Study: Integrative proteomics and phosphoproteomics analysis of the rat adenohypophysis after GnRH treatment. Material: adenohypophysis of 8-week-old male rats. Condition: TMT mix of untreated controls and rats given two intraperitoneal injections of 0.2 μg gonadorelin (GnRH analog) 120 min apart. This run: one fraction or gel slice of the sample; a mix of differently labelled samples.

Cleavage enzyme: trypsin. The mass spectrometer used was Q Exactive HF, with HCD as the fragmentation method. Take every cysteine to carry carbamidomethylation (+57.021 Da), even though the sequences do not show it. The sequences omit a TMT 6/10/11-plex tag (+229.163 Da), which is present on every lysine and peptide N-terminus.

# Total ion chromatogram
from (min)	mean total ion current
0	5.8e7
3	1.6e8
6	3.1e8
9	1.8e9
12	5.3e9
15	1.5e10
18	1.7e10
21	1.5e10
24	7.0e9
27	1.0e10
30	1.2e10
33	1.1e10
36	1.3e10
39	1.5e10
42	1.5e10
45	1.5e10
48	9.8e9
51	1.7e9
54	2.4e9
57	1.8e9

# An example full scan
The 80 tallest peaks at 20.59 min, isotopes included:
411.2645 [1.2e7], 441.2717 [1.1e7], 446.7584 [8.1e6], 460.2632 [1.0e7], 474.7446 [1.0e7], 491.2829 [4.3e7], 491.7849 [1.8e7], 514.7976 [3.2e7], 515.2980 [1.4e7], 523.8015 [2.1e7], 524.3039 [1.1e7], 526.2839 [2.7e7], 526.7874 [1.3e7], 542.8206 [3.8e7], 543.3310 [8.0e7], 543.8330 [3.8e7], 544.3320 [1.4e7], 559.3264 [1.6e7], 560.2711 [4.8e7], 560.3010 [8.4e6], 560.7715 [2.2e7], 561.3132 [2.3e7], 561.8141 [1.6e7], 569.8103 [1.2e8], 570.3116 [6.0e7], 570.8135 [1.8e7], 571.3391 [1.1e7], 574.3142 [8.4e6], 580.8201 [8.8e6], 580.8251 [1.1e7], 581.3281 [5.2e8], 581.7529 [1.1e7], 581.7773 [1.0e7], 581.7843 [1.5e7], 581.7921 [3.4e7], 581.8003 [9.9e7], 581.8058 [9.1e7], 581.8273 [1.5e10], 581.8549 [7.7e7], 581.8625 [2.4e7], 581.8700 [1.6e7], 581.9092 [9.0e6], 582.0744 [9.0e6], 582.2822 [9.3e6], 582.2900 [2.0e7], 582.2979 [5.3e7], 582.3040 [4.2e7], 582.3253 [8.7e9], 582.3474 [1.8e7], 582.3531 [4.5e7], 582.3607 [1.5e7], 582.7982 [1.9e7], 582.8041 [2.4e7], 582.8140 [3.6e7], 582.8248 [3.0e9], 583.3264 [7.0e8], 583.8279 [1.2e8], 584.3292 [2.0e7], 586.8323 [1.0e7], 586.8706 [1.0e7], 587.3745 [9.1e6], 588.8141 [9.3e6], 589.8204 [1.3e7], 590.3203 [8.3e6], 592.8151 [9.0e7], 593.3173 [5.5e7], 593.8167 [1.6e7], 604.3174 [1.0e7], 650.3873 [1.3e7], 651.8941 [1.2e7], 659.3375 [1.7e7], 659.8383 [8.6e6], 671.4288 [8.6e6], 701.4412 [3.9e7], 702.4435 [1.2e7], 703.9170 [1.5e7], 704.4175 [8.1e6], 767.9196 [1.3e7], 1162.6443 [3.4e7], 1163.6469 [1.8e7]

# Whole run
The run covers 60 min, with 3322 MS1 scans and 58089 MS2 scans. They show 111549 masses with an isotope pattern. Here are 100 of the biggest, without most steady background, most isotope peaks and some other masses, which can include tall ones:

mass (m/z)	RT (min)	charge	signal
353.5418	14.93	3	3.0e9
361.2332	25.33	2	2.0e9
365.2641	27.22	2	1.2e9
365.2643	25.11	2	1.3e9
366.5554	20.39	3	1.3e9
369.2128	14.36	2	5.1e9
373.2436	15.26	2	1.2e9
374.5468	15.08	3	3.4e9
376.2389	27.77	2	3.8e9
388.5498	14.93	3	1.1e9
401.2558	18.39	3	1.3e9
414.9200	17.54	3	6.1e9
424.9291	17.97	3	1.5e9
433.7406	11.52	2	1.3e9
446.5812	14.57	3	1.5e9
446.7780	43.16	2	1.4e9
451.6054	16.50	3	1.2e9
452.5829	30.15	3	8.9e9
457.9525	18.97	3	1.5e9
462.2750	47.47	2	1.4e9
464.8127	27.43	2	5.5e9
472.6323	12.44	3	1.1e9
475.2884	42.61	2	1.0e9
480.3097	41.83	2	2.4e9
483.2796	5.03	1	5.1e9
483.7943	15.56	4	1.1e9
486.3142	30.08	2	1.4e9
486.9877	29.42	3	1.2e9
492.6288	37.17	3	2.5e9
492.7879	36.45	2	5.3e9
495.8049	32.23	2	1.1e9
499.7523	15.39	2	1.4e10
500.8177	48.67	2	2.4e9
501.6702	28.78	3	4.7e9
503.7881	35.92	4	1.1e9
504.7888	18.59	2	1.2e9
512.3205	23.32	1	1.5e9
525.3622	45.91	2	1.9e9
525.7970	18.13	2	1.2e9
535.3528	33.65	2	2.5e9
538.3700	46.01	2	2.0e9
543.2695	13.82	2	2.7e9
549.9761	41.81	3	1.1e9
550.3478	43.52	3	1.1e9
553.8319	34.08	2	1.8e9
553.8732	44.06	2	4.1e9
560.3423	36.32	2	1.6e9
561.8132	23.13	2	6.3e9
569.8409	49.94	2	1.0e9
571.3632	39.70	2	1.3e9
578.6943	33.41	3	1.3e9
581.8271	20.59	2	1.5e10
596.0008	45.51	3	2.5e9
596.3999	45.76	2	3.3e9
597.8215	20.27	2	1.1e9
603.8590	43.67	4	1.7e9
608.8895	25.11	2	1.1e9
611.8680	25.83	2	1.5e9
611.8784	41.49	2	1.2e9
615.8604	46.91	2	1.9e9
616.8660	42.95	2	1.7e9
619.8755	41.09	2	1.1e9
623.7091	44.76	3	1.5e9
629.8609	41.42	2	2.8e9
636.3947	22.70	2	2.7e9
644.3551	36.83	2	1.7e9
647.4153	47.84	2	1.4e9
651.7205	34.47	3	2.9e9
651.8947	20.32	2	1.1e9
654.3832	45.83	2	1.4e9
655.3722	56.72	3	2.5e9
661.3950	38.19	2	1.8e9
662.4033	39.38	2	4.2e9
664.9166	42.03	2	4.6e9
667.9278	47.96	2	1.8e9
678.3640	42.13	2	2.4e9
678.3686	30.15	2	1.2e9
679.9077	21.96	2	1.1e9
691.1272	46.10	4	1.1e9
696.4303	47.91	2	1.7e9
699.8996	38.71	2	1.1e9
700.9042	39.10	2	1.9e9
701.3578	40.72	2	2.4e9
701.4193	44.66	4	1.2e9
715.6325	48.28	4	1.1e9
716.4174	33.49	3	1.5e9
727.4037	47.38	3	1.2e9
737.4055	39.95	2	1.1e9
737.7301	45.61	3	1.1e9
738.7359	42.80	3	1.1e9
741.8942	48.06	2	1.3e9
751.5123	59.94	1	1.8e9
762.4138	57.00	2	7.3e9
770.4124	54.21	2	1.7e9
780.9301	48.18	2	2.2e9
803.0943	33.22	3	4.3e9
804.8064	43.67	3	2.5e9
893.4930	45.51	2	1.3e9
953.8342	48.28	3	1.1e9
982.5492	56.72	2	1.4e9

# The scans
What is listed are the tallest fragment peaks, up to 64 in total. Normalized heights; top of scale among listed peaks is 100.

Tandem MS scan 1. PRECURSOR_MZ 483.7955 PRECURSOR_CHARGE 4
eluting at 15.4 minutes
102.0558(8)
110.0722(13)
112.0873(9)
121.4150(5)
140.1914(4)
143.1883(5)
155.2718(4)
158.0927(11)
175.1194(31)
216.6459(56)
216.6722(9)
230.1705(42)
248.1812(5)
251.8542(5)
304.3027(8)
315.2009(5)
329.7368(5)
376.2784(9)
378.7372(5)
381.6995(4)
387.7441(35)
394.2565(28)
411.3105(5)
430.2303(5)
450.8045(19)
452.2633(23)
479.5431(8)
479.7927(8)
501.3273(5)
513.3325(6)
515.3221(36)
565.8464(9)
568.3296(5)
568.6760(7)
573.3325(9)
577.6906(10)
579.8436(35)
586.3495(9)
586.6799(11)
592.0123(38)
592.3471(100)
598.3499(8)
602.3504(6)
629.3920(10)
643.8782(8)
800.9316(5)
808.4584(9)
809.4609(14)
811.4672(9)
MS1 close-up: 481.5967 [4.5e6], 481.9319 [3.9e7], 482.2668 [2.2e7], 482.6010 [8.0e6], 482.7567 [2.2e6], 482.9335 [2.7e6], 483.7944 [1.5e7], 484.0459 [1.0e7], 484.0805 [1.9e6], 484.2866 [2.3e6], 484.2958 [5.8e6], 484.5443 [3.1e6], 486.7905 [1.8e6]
ID: AKEIEEQNKR
Est. probability: 99%
Runners-up: -
Source protein: Prolactin (Prl, P01237)
Fragment ions:
  102.0558 imm E
  112.0873 imm R-NH3
  158.0927 y1-NH3
  175.1194 y1
  230.1705 whole tag
  315.2009 y3-NH3 2+
  329.7368 b2 2+
  387.7441 y4 2+
  394.2565 b3 2+
  450.8045 b4 2+
  452.2633 y5 2+
  479.5431 precursor-NH3 4+
  479.7927 precursor-NH3 4+ M+1
  515.3221 b5 2+
  573.3325 y7 2+
  579.8436 b6 2+
  586.6799 b9 3+
  629.3920 y3-NH3
  643.8782 b7 2+

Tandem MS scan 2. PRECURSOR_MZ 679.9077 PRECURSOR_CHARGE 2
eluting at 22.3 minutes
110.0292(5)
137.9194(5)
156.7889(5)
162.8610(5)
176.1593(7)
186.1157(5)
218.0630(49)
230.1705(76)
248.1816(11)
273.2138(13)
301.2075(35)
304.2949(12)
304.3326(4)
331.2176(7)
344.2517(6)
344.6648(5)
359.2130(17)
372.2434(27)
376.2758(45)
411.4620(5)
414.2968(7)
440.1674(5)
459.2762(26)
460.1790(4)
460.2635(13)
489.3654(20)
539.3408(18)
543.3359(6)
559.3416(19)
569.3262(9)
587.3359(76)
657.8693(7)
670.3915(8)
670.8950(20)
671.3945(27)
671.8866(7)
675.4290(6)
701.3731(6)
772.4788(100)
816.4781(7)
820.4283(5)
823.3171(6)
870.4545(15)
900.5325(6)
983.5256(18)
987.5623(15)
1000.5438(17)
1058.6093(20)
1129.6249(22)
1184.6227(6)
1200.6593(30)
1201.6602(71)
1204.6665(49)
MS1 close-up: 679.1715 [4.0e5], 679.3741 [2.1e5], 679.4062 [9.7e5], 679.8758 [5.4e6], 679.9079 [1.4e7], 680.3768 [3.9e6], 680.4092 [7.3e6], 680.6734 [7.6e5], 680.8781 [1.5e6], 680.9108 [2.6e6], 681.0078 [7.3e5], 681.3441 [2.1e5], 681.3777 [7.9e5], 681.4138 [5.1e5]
ID: AASQPGELK
Est. probability: 99%
Runners-up: -
Source protein: Carboxypeptidase E (Cpe, P15087)
Fragment ions:
  230.1705 whole tag
  273.2138 a1
  301.2075 b1
  344.2517 a2
  372.2434 b2
  376.2758 y1
  459.2762 b3
  489.3654 y2
  559.3416 a4
  569.3262 b4-H2O
  587.3359 b4
  670.8950 precursor-H2O 2+
  671.3945 precursor-NH3 2+
  675.4290 y4
  772.4788 y5
  870.4545 b7
  900.5325 y6
  983.5256 b8
  987.5623 y7
  1058.6093 y8

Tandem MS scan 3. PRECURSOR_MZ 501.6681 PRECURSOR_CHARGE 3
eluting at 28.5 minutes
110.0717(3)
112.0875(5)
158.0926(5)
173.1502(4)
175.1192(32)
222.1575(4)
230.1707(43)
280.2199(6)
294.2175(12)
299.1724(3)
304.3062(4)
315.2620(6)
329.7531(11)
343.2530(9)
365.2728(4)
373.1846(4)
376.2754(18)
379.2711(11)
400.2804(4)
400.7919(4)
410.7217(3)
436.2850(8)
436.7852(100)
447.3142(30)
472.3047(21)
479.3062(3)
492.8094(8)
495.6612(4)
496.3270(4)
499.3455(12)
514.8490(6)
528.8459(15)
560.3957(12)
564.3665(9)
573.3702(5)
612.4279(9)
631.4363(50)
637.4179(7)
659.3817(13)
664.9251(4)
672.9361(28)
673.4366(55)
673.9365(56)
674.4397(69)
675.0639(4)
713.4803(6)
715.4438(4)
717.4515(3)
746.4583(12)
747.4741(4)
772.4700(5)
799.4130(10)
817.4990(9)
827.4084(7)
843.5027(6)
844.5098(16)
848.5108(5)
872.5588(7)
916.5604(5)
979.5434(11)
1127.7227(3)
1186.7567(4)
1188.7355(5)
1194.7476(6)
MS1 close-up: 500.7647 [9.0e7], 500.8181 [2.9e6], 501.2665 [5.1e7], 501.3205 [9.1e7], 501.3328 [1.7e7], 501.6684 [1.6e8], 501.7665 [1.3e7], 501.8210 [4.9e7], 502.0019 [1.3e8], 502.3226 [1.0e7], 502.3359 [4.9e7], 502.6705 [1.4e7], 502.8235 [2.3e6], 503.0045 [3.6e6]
ID: KVADALAK
Est. probability: 99%
Runners-up: -
Source protein: Hemoglobin subunit alpha-1/2 (Hba1, P01946) (or a close relative)
Fragment ions:
  230.1707 whole tag
  294.2175 b1 2+
  376.2754 y1
  379.2711 b3 2+
  436.7852 b4 2+
  447.3142 y2
  472.3047 b5 2+
  495.6612 precursor-H2O 3+
  528.8459 b6 2+
  560.3957 y3
  564.3665 b7 2+
  631.4363 y4
  746.4583 y5
  817.4990 y6
  872.5588 b4
  916.5604 y7
  1127.7227 b7

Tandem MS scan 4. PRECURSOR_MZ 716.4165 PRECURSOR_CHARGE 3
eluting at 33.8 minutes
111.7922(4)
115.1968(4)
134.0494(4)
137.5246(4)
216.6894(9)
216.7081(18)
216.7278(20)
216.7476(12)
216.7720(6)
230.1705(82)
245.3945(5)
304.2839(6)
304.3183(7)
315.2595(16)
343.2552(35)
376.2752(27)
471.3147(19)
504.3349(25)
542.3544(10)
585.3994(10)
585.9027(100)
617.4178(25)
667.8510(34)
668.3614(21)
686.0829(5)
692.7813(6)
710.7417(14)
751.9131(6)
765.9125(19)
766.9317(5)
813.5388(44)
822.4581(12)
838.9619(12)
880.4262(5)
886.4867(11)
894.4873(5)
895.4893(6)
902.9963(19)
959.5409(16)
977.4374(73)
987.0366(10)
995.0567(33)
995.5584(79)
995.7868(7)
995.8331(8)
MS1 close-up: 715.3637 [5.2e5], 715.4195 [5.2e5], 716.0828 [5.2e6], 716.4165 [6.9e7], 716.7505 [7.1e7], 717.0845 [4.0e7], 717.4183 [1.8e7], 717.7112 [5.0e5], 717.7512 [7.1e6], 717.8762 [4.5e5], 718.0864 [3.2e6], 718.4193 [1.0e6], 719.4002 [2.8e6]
ID: LQACCDKPVLQK
Est. probability: 99%
Runners-up: -
Source protein: Albumin (Alb, P02770)
Fragment ions:
  230.1705 whole tag
  315.2595 a1
  343.2552 b1
  376.2752 y1
  471.3147 b2
  504.3349 y2
  542.3544 b3
  585.9027 y6 2+
  617.4178 y3
  667.8510 b7 2+
  710.7417 precursor-NH3 3+
  765.9125 b9 2+
  813.5388 y5
  822.4581 b10 2+
  838.9619 y10 2+
  886.4867 b11 2+
  894.4873 y11-NH3 2+
  902.9963 y11 2+
  977.4374 b6

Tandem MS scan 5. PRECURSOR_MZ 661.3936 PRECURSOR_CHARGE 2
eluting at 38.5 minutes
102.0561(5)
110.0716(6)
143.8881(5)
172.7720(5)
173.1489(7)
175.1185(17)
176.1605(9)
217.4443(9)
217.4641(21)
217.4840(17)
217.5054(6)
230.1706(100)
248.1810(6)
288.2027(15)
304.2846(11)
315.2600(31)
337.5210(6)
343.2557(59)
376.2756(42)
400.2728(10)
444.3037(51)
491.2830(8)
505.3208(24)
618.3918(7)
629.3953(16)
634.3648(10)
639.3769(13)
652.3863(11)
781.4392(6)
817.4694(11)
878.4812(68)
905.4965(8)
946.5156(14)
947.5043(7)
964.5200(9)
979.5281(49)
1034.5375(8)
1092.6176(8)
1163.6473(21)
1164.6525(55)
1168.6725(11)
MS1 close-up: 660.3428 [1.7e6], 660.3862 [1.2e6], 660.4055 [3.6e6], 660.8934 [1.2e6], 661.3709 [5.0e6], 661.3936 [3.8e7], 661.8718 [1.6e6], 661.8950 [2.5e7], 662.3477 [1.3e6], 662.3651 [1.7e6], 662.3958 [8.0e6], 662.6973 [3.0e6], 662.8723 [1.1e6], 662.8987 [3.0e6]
ID: ITPFEEK
Est. probability: 98%
Runners-up: -
Source protein: Malate dehydrogenase, mitochondrial (Mdh2, P04636)
Fragment ions:
  102.0561 imm E
  230.1706 whole tag
  315.2600 a1
  343.2557 b1
  376.2756 y1
  444.3037 b2
  505.3208 y2
  634.3648 y3
  652.3863 precursor-H2O 2+
  781.4392 y4
  817.4694 b5
  878.4812 y5
  946.5156 b6
  979.5281 y6

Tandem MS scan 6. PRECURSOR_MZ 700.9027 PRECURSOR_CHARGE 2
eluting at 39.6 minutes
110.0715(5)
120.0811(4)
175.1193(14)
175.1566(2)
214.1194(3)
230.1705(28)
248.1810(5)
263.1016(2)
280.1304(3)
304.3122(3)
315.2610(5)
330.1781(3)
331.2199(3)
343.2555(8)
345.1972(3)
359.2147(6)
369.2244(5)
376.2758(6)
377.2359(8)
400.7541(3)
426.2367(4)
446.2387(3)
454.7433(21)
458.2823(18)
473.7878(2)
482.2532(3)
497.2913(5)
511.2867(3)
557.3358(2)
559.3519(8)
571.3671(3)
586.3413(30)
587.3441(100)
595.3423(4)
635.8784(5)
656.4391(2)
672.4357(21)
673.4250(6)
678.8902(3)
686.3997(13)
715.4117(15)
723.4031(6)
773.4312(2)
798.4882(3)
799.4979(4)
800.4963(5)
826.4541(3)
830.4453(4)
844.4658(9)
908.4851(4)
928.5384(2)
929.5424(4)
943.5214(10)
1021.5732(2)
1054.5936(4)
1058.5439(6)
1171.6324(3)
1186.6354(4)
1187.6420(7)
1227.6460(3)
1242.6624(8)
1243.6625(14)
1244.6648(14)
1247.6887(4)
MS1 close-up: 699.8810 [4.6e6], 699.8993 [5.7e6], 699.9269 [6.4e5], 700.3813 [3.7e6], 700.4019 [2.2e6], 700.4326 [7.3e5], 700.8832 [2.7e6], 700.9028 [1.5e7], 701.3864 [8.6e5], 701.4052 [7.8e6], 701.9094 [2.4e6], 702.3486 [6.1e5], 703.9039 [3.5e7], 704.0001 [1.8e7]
ID: LDIDSAPITAR
Est. probability: 99%
Runners-up: -
Source protein: Pyruvate kinase PKM (Pkm, P11980)
Fragment ions:
  175.1193 y1
  230.1705 whole tag
  315.2610 a1
  330.1781 y3-NH3
  343.2555 b1
  458.2823 b2
  557.3358 y5
  571.3671 b3
  686.3997 b4
  715.4117 y7
  773.4312 b5
  826.4541 b6-H2O
  830.4453 y8
  844.4658 b6
  943.5214 y9
  1054.5936 b8
  1058.5439 y10

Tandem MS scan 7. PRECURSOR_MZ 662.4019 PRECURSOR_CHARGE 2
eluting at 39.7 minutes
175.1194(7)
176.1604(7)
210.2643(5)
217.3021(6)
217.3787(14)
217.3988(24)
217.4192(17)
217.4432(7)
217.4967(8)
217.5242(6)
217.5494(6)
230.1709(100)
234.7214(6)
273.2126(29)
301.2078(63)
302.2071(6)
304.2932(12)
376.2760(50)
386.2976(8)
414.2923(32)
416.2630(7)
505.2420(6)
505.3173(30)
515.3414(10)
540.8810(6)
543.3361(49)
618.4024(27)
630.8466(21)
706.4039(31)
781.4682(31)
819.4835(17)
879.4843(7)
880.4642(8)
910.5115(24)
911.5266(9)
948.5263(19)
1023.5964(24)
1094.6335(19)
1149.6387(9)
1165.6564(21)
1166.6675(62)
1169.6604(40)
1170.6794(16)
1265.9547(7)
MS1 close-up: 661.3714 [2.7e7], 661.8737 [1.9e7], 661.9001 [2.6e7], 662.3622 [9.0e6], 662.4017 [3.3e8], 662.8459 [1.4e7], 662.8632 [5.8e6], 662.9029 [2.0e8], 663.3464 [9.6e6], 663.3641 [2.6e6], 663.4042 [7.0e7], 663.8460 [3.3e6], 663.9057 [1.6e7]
ID: ALEYIEK
Est. probability: 99%
Runners-up: -
Source protein: Secretogranin-2 (Scg2, P10362)
Fragment ions:
  230.1709 whole tag
  273.2126 a1
  301.2078 b1
  376.2760 y1
  386.2976 a2
  414.2923 b2
  505.3173 y2
  515.3414 a3
  543.3361 b3
  618.4024 y3
  706.4039 b4
  781.4682 y4
  819.4835 b5
  910.5115 y5
  948.5263 b6
  1023.5964 y6

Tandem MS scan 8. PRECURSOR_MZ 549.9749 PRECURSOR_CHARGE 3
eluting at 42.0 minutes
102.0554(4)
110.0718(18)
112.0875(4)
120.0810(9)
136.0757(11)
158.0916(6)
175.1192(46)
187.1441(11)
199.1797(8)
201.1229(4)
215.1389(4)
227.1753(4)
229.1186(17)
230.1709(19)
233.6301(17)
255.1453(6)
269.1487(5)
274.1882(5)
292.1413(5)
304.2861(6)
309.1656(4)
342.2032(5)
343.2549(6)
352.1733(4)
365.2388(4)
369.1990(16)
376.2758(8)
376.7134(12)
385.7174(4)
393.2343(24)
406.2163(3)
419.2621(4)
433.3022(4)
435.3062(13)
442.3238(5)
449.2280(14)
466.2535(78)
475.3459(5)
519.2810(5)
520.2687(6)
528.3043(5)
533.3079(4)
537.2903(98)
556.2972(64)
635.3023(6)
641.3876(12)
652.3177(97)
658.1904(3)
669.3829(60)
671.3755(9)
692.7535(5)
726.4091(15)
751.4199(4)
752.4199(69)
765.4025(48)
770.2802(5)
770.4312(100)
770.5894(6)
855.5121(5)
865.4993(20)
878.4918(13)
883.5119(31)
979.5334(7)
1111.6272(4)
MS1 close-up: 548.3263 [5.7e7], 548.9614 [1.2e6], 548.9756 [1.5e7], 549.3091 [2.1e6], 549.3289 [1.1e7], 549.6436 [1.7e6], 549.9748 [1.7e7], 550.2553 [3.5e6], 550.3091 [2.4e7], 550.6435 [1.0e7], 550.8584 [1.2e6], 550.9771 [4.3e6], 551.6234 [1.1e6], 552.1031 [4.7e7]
ID: YYITIIDAPGHR
Est. probability: 99%
Runners-up: -
Source protein: Elongation factor 1-alpha 2 (Eef1a2, P62632)
Fragment ions:
  110.0718 imm H
  112.0875 imm R-NH3
  136.0757 imm Y
  158.0916 y1-NH3
  175.1192 y1
  187.1441 internal-IT-CO
  199.1797 internal-II-CO
  201.1229 internal-ID-CO
  215.1389 internal-IT
  227.1753 internal-II
  229.1186 internal-ID
  230.1709 whole tag
  233.6301 y4 2+
  269.1487 y5 2+
  292.1413 internal-PGH
  342.2032 internal-IID
  352.1733 y3-NH3
  365.2388 a1
  369.1990 y3
  393.2343 b1
  449.2280 y4-NH3
  466.2535 y4
  520.2687 y5-NH3
  528.3043 a2
  537.2903 y5
  556.2972 b2
  641.3876 a3
  652.3177 y6
  669.3829 b3
  752.4199 b4-H2O
  765.4025 y7
  770.4312 b4
  865.4993 b5-H2O
  878.4918 y8
  883.5119 b5
  979.5334 y9
  1111.6272 b7

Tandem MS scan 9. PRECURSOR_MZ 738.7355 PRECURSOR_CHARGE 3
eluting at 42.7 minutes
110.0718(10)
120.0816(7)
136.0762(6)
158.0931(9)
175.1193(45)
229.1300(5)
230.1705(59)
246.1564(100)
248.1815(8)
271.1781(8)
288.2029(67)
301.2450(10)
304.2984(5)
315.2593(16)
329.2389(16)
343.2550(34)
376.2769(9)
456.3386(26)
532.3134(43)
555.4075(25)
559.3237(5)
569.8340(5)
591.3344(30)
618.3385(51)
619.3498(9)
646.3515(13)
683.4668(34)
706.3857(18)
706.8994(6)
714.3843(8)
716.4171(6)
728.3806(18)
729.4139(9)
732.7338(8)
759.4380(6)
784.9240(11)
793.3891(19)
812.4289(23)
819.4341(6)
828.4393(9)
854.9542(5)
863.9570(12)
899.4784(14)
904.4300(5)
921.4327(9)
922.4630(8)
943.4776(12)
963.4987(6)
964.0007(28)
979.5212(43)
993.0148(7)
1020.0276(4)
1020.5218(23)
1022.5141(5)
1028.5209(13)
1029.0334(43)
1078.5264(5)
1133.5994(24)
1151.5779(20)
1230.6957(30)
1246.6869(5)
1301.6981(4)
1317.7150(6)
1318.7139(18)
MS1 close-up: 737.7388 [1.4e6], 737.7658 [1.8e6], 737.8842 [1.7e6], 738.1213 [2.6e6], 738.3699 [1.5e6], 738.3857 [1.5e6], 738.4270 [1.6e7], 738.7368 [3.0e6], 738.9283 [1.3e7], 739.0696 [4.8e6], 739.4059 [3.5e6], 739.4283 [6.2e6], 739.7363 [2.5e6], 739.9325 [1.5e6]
ID: VFDKDGN[+0.9840]GYISAAELR
Est. probability: 99%
Runners-up: -
Source protein: Calmodulin-1 (Calm1, P0DP29)
Fragment ions:
  120.0816 imm F
  136.0762 imm Y
  158.0931 y1-NH3
  175.1193 y1
  230.1705 whole tag
  271.1781 y2-NH3
  288.2029 y2
  301.2450 a1
  329.2389 b1
  532.3134 b5 2+
  559.3237 y5
  591.3344 b3
  618.3385 b7 2+
  646.3515 y6
  728.3806 b9 2+
  732.7338 precursor-H2O 3+
  759.4380 y7
  784.9240 b10 2+
  812.4289 y13 2+
  819.4341 b11-H2O 2+
  828.4393 b11 2+
  854.9542 b12-H2O 2+
  863.9570 b12 2+
  899.4784 b13 2+
  943.4776 y15 2+
  964.0007 b14 2+
  979.5212 y9
  1151.5779 y11

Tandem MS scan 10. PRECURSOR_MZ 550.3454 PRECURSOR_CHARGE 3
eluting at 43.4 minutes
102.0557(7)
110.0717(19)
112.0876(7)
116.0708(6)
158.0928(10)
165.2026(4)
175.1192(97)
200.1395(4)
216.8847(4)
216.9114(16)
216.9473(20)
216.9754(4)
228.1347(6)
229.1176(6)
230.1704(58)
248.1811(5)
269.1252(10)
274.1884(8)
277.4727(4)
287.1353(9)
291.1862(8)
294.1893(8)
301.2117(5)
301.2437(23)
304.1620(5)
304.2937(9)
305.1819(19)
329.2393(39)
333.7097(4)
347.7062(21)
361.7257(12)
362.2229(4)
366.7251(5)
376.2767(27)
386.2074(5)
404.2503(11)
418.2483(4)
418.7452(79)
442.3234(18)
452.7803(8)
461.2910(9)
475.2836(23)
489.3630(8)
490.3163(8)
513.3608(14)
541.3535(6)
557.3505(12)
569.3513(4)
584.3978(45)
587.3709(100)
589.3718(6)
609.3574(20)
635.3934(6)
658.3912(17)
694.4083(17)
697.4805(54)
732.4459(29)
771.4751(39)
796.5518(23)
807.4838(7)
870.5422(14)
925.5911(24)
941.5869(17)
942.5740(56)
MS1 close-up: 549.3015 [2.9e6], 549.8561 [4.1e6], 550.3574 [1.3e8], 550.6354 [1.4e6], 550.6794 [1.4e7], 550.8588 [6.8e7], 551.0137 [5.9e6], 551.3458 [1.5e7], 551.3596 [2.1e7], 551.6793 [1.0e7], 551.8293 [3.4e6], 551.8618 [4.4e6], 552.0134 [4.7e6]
ID: ELHINLIPNK
Est. probability: 99%
Runners-up: -
Source protein: Heat shock protein HSP 90-alpha (Hsp90aa1, P82995)
Fragment ions:
  102.0557 imm E
  110.0717 imm H
  230.1704 whole tag
  294.1893 y3 2+
  305.1819 b3 2+
  361.7257 b4 2+
  376.2767 y1
  418.7452 b5 2+
  475.2836 b6 2+
  490.3163 y2
  587.3709 y3
  589.3718 y8 2+
  609.3574 b3
Probable co-eluting peptide: VLDHLIPGTTK (3+, m/z 551.34): b2 442.3234, b3 557.3505, y4 635.3934, b4 694.4083, y5 732.4459

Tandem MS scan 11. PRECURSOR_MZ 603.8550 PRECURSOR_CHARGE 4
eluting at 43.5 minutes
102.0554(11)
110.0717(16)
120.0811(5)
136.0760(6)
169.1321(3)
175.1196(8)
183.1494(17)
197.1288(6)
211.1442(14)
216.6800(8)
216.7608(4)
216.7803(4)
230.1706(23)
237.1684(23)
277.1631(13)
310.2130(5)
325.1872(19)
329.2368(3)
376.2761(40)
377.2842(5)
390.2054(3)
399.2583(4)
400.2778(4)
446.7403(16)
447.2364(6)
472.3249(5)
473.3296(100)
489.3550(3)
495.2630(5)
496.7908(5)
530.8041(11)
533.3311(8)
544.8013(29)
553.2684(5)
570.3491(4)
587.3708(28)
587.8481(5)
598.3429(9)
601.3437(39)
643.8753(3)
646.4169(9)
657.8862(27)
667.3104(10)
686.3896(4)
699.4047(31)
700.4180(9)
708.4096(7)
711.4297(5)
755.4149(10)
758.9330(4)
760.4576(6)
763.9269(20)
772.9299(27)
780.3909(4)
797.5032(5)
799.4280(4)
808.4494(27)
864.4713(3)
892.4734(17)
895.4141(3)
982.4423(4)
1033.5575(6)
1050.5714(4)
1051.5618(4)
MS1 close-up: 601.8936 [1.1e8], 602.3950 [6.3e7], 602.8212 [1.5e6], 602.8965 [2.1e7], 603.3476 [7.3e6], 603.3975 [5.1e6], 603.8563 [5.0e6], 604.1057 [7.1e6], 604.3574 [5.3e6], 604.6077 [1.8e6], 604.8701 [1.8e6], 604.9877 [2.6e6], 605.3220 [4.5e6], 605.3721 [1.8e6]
ID: VAPEEHPVLLTEAPLNPK
Est. probability: 99%
Runners-up: -
Source protein: Actin, cytoplasmic 2 (Actg1, P63259) (or a close relative)
Fragment ions:
  102.0554 imm E
  110.0717 imm H
  169.1321 internal-PV-CO
  183.1494 internal-PL-CO
  197.1288 internal-PV
  211.1442 internal-PL
  230.1706 whole tag
  237.1684 y2 2+
  310.2130 internal-PVL
  325.1872 internal-PLN
  329.2368 b1
  376.2761 y1
  399.2583 y5 2+
  400.2778 b2
  446.7403 b6 2+
  473.3296 y2
  495.2630 b7 2+
  544.8013 b8 2+
  570.3491 y3-NH3
  587.3708 y3
  601.3437 b9 2+
  657.8862 b10 2+
  699.4047 b11-H2O 2+
  708.4096 b11 2+
  755.4149 b5
  763.9269 b12-H2O 2+
  772.9299 b12 2+
  797.5032 y5
  808.4494 b13 2+
  892.4734 b6

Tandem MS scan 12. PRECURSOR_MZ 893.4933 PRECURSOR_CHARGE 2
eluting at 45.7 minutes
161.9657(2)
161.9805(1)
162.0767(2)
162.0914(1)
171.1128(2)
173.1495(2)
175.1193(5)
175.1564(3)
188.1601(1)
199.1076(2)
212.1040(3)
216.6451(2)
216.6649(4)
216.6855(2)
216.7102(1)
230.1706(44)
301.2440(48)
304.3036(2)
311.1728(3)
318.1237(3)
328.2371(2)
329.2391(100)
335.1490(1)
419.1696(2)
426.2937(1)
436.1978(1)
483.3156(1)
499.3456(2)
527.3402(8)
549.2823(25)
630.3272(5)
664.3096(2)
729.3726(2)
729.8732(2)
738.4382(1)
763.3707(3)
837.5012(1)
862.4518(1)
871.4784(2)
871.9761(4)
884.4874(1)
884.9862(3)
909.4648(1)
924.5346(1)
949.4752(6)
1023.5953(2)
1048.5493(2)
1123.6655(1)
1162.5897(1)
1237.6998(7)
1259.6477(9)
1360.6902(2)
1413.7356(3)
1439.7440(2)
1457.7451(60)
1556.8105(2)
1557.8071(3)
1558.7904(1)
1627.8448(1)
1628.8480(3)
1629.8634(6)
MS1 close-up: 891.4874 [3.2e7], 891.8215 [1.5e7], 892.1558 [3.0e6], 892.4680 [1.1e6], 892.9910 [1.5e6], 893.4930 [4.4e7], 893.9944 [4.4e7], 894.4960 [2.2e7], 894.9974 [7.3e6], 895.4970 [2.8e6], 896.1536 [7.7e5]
ID: VPTPNVSVVDLTCR
Est. probability: 99%
Runners-up: -
Source protein: Glyceraldehyde-3-phosphate dehydrogenase (Gapdh, P04797) (or a close relative)
Fragment ions:
  171.1128 internal-PT-CO
  175.1193 y1
  199.1076 internal-PT
  212.1040 internal-PN
  230.1706 whole tag
  301.2440 a1
  311.1728 internal-PNV
  318.1237 y2-NH3
  329.2391 b1
  335.1490 y2
  419.1696 y3-NH3
  426.2937 b2
  436.1978 y3
  499.3456 a3
  527.3402 b3
  549.2823 y4
  630.3272 y11 2+
  664.3096 y5
  729.3726 y13 2+
  729.8732 y13 2+ M+1
  738.4382 b5
  763.3707 y6
  837.5012 b6
  862.4518 y7
  884.4874 precursor-H2O 2+
  884.9862 precursor-NH3 2+
  924.5346 b7
  949.4752 y8
  1023.5953 b8
  1048.5493 y9
  1162.5897 y10
  1237.6998 b10
  1259.6477 y11
  1360.6902 y12
  1439.7440 y13-H2O
  1457.7451 y13

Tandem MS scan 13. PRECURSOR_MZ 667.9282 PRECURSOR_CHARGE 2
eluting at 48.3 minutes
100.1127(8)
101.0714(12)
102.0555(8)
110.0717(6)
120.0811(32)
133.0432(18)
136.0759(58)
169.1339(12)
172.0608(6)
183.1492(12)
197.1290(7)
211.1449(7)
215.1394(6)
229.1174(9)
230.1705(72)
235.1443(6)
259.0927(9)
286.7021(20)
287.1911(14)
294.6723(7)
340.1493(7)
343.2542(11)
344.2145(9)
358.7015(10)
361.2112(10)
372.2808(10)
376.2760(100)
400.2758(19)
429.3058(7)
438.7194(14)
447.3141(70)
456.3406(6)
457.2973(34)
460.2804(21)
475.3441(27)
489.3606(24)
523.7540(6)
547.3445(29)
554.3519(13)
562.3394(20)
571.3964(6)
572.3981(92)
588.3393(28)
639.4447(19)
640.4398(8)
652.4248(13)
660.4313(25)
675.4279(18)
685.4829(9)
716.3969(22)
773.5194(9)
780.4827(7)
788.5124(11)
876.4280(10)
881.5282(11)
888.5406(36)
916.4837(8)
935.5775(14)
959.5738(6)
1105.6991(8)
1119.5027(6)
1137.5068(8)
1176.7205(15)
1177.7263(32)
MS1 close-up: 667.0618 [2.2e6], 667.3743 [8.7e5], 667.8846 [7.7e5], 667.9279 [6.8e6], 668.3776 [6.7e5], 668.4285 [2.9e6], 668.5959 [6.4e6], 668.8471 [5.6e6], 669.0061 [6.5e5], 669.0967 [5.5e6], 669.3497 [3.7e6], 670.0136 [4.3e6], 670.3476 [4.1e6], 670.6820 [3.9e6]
ID: GLFIIDAK
Est. probability: 99%
Runners-up: -
Source protein: Peroxiredoxin-2 (Prdx2, P35704)
Fragment ions:
  120.0811 imm F
  230.1705 whole tag
  287.1911 b1
  372.2808 a2
  376.2760 y1
  400.2758 b2
  429.3058 y2-H2O
  447.3141 y2
  547.3445 b3
  562.3394 y3
  660.4313 b4
  675.4279 y4
  773.5194 b5
  788.5124 y5
  888.5406 b6
  935.5775 y6
  959.5738 b7
Probable co-eluting peptide: MVQQCCTYVEEITDLPVK (4+, m/z 668.60): b2 460.2804, y2 475.3441, y3 572.3981, b3 588.3393, y4 685.4829, b4 716.3969, b5 876.4280, b7 1137.5068

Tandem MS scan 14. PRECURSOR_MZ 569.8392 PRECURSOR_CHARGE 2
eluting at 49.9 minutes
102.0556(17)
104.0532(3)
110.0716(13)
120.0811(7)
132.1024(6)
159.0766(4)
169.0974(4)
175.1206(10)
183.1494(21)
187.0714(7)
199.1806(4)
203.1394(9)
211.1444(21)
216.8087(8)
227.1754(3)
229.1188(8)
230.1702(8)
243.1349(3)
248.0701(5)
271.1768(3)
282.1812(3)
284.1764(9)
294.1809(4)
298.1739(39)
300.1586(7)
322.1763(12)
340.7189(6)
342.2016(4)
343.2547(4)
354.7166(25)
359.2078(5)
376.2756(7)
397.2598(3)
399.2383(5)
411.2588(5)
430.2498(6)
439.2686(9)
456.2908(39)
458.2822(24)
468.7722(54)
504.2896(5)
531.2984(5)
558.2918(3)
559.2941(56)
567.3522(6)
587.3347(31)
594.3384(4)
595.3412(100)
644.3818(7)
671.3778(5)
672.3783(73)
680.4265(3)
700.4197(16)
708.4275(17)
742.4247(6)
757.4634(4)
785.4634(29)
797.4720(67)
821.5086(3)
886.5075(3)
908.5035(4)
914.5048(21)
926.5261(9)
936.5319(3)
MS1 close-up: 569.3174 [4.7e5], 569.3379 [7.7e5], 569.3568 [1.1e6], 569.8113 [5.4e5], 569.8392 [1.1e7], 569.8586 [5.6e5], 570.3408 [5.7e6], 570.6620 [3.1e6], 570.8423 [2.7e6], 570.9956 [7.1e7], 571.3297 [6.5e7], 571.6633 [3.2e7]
ID: IDHILDAL
Est. probability: 99%
Runners-up: -
Source protein: Dolichyl-diphosphooligosaccharide--protein glycosyltransferase subunit 1 (Rpn1, P07153)
Fragment ions:
  110.0716 imm H
  132.1024 y1
  203.1394 y2
  230.1702 whole tag
  300.1586 y3-H2O
  342.2016 internal-ILD
  343.2547 b1
  354.7166 b4 2+
  411.2588 b5 2+
  458.2822 b2
  468.7722 b6 2+
  504.2896 b7 2+
  567.3522 a3
  595.3412 b3
  680.4265 a4
  708.4275 b4
  821.5086 b5
  936.5319 b6

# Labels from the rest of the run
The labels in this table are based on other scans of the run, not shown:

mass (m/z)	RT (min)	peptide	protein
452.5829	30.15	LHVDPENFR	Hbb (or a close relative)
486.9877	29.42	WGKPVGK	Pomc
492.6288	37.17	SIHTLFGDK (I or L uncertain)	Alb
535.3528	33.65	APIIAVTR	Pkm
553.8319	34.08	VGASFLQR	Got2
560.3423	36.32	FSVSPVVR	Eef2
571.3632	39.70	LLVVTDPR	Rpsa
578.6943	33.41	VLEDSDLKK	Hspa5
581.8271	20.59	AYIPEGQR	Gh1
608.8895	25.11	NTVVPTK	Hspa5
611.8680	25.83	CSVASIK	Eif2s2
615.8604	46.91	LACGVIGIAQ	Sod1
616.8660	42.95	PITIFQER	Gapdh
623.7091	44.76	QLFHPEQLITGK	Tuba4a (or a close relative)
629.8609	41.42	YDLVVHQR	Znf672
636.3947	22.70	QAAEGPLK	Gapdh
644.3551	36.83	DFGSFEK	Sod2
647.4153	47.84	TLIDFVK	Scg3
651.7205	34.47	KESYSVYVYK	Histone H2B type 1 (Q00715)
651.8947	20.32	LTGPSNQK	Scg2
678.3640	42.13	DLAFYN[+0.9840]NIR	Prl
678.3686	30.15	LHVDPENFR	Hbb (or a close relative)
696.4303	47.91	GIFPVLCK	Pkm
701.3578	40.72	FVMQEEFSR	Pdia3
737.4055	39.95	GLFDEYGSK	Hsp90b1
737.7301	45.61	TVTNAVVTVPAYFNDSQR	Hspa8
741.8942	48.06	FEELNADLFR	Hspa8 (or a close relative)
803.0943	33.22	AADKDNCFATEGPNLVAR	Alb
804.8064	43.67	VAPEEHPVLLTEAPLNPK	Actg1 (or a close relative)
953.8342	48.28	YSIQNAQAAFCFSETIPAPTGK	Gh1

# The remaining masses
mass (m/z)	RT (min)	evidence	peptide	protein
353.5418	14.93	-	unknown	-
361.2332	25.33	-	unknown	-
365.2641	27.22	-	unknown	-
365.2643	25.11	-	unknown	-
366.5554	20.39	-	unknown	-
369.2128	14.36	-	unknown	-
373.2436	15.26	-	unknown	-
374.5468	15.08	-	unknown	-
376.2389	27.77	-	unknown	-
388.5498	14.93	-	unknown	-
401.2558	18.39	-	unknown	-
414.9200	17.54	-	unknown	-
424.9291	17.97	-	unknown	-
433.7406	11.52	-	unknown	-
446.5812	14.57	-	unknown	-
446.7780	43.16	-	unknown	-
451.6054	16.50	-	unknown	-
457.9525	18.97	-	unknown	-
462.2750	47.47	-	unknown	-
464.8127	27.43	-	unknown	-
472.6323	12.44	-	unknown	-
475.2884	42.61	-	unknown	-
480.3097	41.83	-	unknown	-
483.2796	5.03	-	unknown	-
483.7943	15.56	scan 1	AKEIEEQNKR	Prl
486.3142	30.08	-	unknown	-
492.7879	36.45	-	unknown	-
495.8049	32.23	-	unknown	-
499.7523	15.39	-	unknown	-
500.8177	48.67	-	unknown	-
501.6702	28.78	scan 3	KVADALAK	Hba1 (or a close relative)
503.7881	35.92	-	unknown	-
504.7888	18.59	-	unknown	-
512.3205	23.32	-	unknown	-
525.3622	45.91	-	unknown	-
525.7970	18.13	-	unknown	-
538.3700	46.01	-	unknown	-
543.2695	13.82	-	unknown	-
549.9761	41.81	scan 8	YYITIIDAPGHR	Eef1a2
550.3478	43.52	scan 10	ELHINLIPNK	Hsp90aa1
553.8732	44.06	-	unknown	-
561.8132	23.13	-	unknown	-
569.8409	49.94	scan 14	IDHILDAL	Rpn1
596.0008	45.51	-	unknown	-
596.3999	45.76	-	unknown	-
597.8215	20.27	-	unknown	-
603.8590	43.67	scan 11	VAPEEHPVLLTEAPLNPK	Actg1 (or a close relative)
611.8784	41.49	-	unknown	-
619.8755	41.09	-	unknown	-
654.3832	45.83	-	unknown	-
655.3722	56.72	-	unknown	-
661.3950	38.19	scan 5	ITPFEEK	Mdh2
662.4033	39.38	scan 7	ALEYIEK	Scg2
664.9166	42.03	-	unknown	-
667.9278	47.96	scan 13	GLFIIDAK	Prdx2
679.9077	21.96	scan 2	AASQPGELK	Cpe
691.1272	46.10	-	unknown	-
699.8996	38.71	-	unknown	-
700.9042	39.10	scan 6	LDIDSAPITAR	Pkm
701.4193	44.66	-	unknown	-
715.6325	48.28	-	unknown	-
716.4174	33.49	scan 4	LQACCDKPVLQK	Alb
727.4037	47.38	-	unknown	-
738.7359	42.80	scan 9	VFDKDGN[+0.9840]GYISAAELR	Calm1
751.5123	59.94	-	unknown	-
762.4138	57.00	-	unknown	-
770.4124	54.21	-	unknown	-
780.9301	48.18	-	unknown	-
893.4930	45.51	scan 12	VPTPNVSVVDLTCR	Gapdh (or a close relative)
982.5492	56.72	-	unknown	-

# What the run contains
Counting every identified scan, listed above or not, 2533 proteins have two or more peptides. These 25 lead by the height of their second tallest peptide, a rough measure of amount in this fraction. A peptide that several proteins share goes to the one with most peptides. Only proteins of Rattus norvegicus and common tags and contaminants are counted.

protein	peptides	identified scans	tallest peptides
Histone H2B type 1 (Q00715)	10	73	1.1e10 8.7e9 2.9e9
Albumin (Alb, P02770)	36	109	4.3e9 2.5e9 1.5e9
Pyruvate kinase PKM (Pkm, P11980)	17	39	2.5e9 1.9e9 1.7e9
Glyceraldehyde-3-phosphate dehydrogenase (Gapdh, P04797)	18	34	2.7e9 1.9e9 1.7e9
Superoxide dismutase [Mn], mitochondrial (Sod2, P07895)	5	10	1.7e9 1.5e9 1.6e7
Endoplasmic reticulum chaperone BiP (Hspa5, P06761)	14	33	1.8e9 1.3e9 1.1e9
Somatotropin (Gh1, P01244)	25	216	1.5e10 1.1e9 8.6e8
Heat shock cognate 71 kDa protein (Hspa8, P63018)	18	50	1.3e9 1.1e9 1.5e8
Prolactin (Prl, P01237)	12	46	2.4e9 1.1e9 3.8e8
Secretogranin-2 (Scg2, P10362)	12	29	4.2e9 1.1e9 7.2e8
Carboxypeptidase E (Cpe, P15087)	11	29	1.9e9 1.1e9 4.4e8
Elongation factor 1-alpha 1 (Eef1a1, P62630)	16	41	5.7e9 1.0e9 2.1e8
Malate dehydrogenase, cytoplasmic (Mdh1, O88989)	10	22	1.0e9 9.4e8 2.9e8
Heat shock protein HSP 90-alpha (Hsp90aa1, P82995)	12	31	1.1e9 8.8e8 5.2e8
Tubulin alpha-4A chain (Tuba4a, Q5XIF6)	17	38	1.5e9 8.5e8 6.1e8
Spliceosome RNA helicase Ddx39b (Ddx39b, Q63413)	7	12	8.2e8 8.0e8 2.2e8
ATP synthase F(1) complex catalytic subunit beta, mitochondrial (Atp5f1b, P10719)	12	37	1.1e9 7.5e8 3.6e8
Dihydropyrimidinase-related protein 2 (Dpysl2, P47942)	6	18	8.5e8 7.2e8 4.2e7
Protein disulfide-isomerase A3 (Pdia3, P11598)	14	40	2.4e9 6.9e8 6.8e8
Fructose-bisphosphate aldolase A (Aldoa, P05065)	12	21	8.5e8 6.9e8 6.6e8
Endoplasmin (Hsp90b1, Q66HD0)	13	30	1.1e9 6.7e8 3.3e8
Ubiquitin carboxyl-terminal hydrolase isozyme L1 (Uchl1, Q00981)	6	23	1.1e9 6.3e8 3.4e6
Large ribosomal subunit protein eL13 (Rpl13, P41123)	4	10	6.7e8 5.5e8 5.3e8
Tubulin beta-2A chain (Tubb2a, P85108)	20	47	9.9e8 5.4e8 2.8e8
14-3-3 protein zeta/delta (Ywhaz, P63102)	9	24	9.1e8 5.3e8 4.4e8